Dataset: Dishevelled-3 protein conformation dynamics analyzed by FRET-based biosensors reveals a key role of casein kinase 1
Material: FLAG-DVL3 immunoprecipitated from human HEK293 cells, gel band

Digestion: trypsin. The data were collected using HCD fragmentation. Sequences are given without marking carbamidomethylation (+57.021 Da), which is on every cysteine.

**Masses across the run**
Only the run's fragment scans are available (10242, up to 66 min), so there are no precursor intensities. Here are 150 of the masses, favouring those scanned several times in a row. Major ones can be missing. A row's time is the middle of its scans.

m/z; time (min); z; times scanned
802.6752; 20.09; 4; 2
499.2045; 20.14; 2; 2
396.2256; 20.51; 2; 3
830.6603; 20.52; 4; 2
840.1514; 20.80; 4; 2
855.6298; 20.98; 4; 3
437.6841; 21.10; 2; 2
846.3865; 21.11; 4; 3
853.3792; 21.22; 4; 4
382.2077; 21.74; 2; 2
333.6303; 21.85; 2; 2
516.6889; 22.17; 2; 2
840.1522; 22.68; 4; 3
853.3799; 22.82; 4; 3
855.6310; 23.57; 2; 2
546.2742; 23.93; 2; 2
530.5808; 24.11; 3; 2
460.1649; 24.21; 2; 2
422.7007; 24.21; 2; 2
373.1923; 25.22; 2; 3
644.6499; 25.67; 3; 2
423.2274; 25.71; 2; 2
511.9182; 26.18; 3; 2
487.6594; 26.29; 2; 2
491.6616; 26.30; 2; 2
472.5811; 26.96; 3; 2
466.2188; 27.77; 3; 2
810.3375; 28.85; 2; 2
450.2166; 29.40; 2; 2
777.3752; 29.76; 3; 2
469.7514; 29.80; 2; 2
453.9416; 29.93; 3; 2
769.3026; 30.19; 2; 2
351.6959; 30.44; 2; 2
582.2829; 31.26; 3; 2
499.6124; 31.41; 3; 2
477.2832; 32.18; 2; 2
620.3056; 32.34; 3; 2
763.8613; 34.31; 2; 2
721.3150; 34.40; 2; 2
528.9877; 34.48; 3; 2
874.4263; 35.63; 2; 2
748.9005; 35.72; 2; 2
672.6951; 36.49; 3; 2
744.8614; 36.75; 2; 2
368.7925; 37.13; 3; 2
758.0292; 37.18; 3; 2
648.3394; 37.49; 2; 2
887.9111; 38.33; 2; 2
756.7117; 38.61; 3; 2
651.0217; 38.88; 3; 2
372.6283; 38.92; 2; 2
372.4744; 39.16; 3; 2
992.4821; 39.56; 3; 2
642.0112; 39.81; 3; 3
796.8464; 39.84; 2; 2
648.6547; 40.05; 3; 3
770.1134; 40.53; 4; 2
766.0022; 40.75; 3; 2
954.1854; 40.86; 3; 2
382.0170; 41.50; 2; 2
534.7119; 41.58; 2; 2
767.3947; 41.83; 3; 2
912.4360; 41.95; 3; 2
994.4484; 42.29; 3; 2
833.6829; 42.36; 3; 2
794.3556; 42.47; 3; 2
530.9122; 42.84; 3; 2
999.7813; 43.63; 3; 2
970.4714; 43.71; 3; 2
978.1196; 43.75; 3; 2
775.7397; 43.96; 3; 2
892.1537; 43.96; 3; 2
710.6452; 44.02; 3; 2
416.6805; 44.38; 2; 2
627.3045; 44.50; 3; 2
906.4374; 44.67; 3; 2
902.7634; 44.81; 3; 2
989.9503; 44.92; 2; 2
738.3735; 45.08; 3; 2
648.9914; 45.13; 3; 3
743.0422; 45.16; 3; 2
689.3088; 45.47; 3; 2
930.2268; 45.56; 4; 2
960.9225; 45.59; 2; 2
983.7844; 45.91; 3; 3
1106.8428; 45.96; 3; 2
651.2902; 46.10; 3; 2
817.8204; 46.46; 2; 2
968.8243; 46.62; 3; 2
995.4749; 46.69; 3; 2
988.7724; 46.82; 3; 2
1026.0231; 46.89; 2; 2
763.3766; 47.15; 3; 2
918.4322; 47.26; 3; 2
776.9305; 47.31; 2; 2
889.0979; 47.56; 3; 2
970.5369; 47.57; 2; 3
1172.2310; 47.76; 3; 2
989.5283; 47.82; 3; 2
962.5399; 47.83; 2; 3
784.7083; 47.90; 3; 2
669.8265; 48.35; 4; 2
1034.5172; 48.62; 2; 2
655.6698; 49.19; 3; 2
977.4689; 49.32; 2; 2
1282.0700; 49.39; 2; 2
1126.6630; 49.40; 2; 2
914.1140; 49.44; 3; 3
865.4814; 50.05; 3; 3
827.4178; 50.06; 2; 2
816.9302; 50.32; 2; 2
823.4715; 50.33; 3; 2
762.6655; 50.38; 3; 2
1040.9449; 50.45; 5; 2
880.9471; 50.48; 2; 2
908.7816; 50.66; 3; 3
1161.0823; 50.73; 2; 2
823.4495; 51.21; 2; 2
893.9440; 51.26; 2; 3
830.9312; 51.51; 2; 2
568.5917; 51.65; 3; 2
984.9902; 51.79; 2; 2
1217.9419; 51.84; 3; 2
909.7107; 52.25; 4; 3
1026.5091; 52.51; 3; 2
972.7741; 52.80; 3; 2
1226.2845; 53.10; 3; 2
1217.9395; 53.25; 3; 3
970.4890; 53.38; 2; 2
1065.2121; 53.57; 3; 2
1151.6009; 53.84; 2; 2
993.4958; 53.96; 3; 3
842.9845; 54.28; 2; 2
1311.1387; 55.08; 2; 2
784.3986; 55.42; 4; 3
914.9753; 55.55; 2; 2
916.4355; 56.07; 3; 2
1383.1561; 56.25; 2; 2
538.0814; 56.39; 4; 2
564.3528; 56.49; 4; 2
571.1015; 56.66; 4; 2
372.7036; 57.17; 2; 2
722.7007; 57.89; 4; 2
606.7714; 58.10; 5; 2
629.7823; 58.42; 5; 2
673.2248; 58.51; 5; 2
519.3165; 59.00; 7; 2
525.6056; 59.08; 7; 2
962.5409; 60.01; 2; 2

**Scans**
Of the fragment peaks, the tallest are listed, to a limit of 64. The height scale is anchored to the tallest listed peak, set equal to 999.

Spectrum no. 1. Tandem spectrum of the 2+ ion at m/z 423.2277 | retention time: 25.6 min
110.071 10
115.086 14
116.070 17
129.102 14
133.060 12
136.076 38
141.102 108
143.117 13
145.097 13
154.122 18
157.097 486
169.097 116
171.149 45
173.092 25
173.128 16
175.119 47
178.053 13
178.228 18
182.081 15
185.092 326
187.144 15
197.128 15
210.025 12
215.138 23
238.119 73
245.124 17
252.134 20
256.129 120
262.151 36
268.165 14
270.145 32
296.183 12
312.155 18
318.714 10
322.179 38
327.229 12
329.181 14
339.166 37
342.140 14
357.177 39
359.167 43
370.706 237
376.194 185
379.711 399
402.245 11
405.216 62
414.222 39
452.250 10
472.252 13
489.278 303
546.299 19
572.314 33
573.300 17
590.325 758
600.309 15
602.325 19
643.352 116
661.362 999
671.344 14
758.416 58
Top candidate: SPATLNSR
How sure: 99%
Could also be: none
Fragment ions: 141.102 -> internal-PA-CO | 145.097 -> internal-AT-CO | 157.097 -> a2 | 169.097 -> internal-PA | 173.092 -> internal-AT | 175.119 -> y1 | 185.092 -> b2 | 187.144 -> internal-TL-CO | 197.128 -> internal-TL-H2O | 215.138 -> internal-TL | 238.119 -> b3-H2O | 245.124 -> y2-NH3 | 252.134 -> internal-PAT-H2O | 256.129 -> b3 | 262.151 -> y2 | 270.145 -> internal-PAT | 322.179 -> y6-H2O²⁺ | 329.181 -> a4 | 339.166 -> b4-H2O | 357.177 -> b4 | 359.167 -> y3-NH3 | 370.706 -> y7-H2O²⁺ | 376.194 -> y3 | 379.711 -> y7²⁺ | 414.222 -> parent-H2O²⁺ | 452.250 -> b5-H2O | 472.252 -> y4-NH3 | 489.278 -> y4 | 572.314 -> y5-H2O | 573.300 -> y5-NH3 | 590.325 -> y5 | 643.352 -> y6-H2O | 661.362 -> y6 | 758.416 -> y7

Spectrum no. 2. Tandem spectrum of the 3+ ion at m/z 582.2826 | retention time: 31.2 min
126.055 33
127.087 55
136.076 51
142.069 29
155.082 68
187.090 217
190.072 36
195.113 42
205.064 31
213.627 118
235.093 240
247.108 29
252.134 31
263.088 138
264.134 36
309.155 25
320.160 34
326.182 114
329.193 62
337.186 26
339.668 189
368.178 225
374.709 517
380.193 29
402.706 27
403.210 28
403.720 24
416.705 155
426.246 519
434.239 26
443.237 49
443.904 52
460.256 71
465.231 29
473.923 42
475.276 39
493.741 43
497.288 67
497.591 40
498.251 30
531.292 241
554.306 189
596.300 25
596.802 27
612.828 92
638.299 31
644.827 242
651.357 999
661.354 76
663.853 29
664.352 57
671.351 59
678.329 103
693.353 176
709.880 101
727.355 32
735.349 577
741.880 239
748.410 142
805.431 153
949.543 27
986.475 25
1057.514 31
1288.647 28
Top candidate: MMPPPPAAM[Oxidation]GPPGAPPGR
How sure: 98%
Could also be: none
Fragment ions: 127.087 -> internal-GP-CO | 155.082 -> internal-GP | 195.113 -> internal-PP | 205.064 -> internal-M[Oxidation]G | 213.627 -> y4²⁺ | 235.093 -> a2 | 252.134 -> internal-GPP | 263.088 -> b2 | 309.155 -> internal-GPPG | 326.182 -> y7²⁺ | 329.193 -> y3 | 337.186 -> internal-PPAA | 374.709 -> y8²⁺ | 426.246 -> y4 | 434.239 -> internal-PPPAA | 460.256 -> internal-PPPPA | 497.288 -> y5 | 531.292 -> internal-PPPPAA | 554.306 -> y6 | 596.300 -> y13²⁺ | 596.802 -> y13²⁺ isotope | 612.828 -> y14-CH4SO²⁺ | 644.827 -> y14²⁺ | 651.357 -> y7 | 661.354 -> y15-CH4SO²⁺ | 693.353 -> y15²⁺ | 709.880 -> y16-CH4SO²⁺ | 741.880 -> y16²⁺ | 748.410 -> y8 | 805.431 -> y9 | 1288.647 -> y14

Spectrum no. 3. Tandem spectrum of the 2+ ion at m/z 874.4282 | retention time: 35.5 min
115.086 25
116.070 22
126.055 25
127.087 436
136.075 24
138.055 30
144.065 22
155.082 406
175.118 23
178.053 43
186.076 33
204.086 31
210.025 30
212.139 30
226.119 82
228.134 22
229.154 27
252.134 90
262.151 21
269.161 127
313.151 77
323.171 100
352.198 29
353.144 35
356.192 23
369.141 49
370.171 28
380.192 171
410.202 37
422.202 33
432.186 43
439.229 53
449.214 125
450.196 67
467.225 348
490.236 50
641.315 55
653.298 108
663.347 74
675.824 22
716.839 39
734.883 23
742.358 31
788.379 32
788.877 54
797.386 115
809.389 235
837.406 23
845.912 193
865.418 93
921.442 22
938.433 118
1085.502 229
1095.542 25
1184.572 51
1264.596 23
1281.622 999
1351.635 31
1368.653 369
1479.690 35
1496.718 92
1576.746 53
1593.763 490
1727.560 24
Top candidate: GPPQSPVFEGVYNNSR
How sure: 99%
Could also be: none
Fragment ions: 127.087 -> a2 | 136.075 -> imm. Y | 155.082 -> b2 | 175.118 -> y1 | 226.119 -> internal-PQ | 252.134 -> b3 | 262.151 -> y2 | 313.151 -> internal-PQS | 323.171 -> internal-PPQ | 352.198 -> a4 | 380.192 -> b4 | 410.202 -> internal-PPQS | 439.229 -> a5 | 449.214 -> b5-H2O | 450.196 -> b5-NH3 | 467.225 -> b5 | 490.236 -> y4 | 641.315 -> y11²⁺ | 653.298 -> y5 | 663.347 -> b7 | 675.824 -> y12-H2O²⁺ | 788.379 -> y14-H2O²⁺ | 788.877 -> y14-NH3²⁺ | 797.386 -> y14²⁺ | 809.389 -> y7 | 837.406 -> y15-NH3²⁺ | 845.912 -> y15²⁺ | 865.418 -> parent-H2O²⁺ | 921.442 -> b9-H2O | 938.433 -> y8 | 1085.502 -> y9 | 1095.542 -> b11 | 1184.572 -> y10 | 1264.596 -> y11-NH3 | 1281.622 -> y11 | 1351.635 -> y12-NH3 | 1368.653 -> y12 | 1479.690 -> y13-NH3 | 1496.718 -> y13 | 1576.746 -> y14-NH3 | 1593.763 -> y14

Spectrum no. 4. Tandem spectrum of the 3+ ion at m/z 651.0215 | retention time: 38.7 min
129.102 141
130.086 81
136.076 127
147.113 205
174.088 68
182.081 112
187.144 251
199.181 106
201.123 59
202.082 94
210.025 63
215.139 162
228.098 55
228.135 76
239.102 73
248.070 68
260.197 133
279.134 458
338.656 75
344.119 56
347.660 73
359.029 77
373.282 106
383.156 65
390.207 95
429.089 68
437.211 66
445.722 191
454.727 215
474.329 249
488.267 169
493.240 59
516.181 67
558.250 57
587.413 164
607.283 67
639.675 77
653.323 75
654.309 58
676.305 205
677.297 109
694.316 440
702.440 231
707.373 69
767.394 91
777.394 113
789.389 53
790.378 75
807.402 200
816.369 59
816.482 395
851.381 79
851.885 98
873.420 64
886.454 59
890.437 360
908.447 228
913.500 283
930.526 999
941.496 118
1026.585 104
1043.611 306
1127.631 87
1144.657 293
Top candidate: NSKYNSLTINNDITLLK
How sure: 99%
Could also be: none
Fragment ions: 129.102 -> y1-H2O | 130.086 -> y1-NH3 | 136.076 -> imm. Y | 147.113 -> y1 | 174.088 -> a2 | 187.144 -> y3²⁺ | 201.123 -> internal-SL | 202.082 -> b2 | 215.139 -> internal-LT | 228.135 -> internal-IN | 260.197 -> y2 | 338.656 -> b6-H2O²⁺ | 344.119 -> internal-NND | 347.660 -> b6²⁺ | 373.282 -> y3 | 445.722 -> b8-H2O²⁺ | 454.727 -> b8²⁺ | 474.329 -> y4 | 493.240 -> b4 | 587.413 -> y5 | 607.283 -> b5 | 676.305 -> b6-H2O | 694.316 -> b6 | 702.440 -> y6 | 789.389 -> b7-H2O | 790.378 -> b7-NH3 | 807.402 -> b7 | 816.482 -> y7 | 890.437 -> b8-H2O | 908.447 -> b8 | 913.500 -> y8-NH3 | 930.526 -> y8 | 1026.585 -> y9-NH3 | 1043.611 -> y9 | 1127.631 -> y10-NH3 | 1144.657 -> y10

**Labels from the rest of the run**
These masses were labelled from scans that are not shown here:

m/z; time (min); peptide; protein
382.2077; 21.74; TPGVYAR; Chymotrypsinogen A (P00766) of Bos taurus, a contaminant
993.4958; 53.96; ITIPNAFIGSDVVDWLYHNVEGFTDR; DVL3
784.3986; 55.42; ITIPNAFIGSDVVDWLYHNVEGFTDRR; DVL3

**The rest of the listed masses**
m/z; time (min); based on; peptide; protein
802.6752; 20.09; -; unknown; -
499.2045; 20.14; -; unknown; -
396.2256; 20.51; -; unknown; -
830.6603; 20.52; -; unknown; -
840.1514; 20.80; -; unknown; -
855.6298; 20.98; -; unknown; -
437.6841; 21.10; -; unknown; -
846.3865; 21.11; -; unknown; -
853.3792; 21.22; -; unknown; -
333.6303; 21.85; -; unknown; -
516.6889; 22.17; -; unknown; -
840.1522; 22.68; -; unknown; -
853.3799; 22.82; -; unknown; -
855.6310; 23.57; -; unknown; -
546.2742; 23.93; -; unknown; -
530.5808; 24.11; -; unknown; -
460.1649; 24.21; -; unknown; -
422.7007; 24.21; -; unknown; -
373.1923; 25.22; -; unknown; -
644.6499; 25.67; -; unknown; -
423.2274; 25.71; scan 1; SPATLNSR; Trypsin (P00761) of Sus scrofa, a contaminant
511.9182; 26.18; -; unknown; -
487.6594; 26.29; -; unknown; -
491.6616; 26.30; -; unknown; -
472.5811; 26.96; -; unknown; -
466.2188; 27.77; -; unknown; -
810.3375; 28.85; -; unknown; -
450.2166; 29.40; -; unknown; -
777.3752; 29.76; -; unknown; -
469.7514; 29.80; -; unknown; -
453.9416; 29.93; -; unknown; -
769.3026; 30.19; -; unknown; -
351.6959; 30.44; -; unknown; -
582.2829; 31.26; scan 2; MMPPPPAAM[Oxidation]GPPGAPPGR; DVL3
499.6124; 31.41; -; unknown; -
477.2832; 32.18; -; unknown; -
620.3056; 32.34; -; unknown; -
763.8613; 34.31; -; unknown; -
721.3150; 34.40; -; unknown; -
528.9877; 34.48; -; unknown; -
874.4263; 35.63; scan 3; GPPQSPVFEGVYNNSR; ATXN2L
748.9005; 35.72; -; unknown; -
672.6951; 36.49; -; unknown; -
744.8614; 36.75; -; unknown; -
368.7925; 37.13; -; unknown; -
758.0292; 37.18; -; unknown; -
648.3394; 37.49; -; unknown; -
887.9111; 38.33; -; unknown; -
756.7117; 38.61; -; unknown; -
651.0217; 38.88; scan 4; NSKYNSLTINNDITLLK; Chymotrypsinogen A (P00766) of Bos taurus, a contaminant
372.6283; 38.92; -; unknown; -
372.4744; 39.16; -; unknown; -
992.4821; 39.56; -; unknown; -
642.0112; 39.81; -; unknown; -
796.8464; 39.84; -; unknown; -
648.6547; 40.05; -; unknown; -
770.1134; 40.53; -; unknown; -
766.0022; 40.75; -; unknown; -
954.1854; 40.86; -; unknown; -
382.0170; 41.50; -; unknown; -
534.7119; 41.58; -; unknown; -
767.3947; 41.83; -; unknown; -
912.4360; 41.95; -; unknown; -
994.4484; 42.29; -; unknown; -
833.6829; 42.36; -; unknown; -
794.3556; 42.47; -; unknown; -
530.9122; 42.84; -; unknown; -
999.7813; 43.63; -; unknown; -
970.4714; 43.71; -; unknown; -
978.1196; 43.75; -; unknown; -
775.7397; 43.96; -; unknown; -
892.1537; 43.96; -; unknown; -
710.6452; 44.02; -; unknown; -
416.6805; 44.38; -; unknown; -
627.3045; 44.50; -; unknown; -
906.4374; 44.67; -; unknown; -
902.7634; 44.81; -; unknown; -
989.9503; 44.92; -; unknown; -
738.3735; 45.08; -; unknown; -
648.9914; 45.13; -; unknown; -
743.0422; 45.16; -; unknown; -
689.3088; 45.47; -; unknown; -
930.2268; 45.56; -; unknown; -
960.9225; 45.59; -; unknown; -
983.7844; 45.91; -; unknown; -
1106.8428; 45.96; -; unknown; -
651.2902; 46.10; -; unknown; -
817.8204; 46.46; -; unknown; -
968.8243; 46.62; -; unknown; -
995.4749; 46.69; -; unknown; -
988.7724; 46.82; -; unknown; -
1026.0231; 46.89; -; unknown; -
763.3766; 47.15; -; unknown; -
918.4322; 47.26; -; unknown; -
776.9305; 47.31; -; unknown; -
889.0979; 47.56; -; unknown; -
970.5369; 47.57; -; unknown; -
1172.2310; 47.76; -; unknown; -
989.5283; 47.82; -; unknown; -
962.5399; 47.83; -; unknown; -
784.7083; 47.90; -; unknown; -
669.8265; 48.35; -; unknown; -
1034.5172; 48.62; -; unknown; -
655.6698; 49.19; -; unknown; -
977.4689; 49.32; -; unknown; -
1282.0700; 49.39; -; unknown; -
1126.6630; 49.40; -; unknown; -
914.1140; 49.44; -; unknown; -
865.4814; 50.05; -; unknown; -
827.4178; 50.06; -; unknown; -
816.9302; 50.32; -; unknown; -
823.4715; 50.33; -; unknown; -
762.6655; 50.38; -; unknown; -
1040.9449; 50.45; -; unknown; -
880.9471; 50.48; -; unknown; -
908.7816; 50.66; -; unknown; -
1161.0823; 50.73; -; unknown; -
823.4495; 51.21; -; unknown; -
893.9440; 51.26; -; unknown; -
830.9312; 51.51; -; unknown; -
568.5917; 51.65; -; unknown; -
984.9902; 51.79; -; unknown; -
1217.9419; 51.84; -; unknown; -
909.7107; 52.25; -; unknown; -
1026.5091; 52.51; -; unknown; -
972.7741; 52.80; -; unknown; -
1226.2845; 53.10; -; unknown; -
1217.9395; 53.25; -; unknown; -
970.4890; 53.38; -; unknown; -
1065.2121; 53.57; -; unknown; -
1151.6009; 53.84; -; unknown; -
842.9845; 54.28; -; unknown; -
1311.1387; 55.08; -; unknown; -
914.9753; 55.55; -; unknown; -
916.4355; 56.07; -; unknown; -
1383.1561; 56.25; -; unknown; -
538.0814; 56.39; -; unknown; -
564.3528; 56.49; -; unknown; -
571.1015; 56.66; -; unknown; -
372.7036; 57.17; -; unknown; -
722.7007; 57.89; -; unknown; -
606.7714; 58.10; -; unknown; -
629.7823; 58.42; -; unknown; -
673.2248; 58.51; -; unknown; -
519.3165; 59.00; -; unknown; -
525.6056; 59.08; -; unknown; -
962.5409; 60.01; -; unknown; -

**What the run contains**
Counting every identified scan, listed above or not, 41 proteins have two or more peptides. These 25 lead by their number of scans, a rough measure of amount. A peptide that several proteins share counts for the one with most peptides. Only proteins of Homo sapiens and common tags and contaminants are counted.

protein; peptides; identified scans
Segment polarity protein dishevelled homolog DVL-3 (DVL3, Q92997); 110; 284
Trypsin (P00761, Sus scrofa), a common contaminant; 46; 97
Chymotrypsinogen A (P00766, Bos taurus), a common contaminant; 39; 82
Keratin, type II cytoskeletal 1 (KRT1, P04264), a common contaminant; 54; 62
Keratin, type I cytoskeletal 10 (KRT10, P13645), a common contaminant; 53; 59
Keratin, type II cytoskeletal 2 epidermal (KRT2, P35908), a common contaminant; 40; 42
Slit homolog 2 protein (SLIT2, O94813); 39; 39
Keratin, type I cytoskeletal 9 (KRT9, P35527), a common contaminant; 22; 30
Albumin (ALB, P02769, Bos taurus), a common contaminant; 28; 29
Keratin, type II cytoskeletal 6A (KRT6A, P02538), a common contaminant; 15; 16
Ataxin-2-like protein (ATXN2L, Q8WWM7); 14; 15
Eukaryotic translation initiation factor 3 subunit A (EIF3A, Q14152); 11; 11
Keratin, type I cytoskeletal 14 (KRT14, P02533), a common contaminant; 11; 11
Desmoplakin (DSP, P15924); 2; 11
Keratin, type II cytoskeletal 5 (KRT5, P13647), a common contaminant; 10; 10
Insulin receptor substrate 4 (IRS4, O14654); 9; 9
RNA helicase aquarius (AQR, O60306); 7; 7
Constitutive coactivator of PPAR-gamma-like protein 1 (FAM120A, Q9NZB2); 6; 6
Ras GTPase-activating-like protein IQGAP1 (IQGAP1, P46940); 6; 6
Keratinocyte proline-rich protein (KPRP, Q5T749), a common contaminant; 6; 6
Alpha-S1-casein (CSN1S1, P02662, Bos taurus), a common contaminant; 6; 6
Pleckstrin homology domain-containing family A member 5 (PLEKHA5, Q9HAU0); 5; 5
Casein kinase I isoform delta (CSNK1D, P48730) (or a close relative); 4; 5
Heat shock 70 kDa protein 1-like (HSPA1L, P34931) (or a close relative); 4; 4
Mitogen-activated protein kinase kinase kinase kinase 4 (MAP4K4, O95819); 4; 4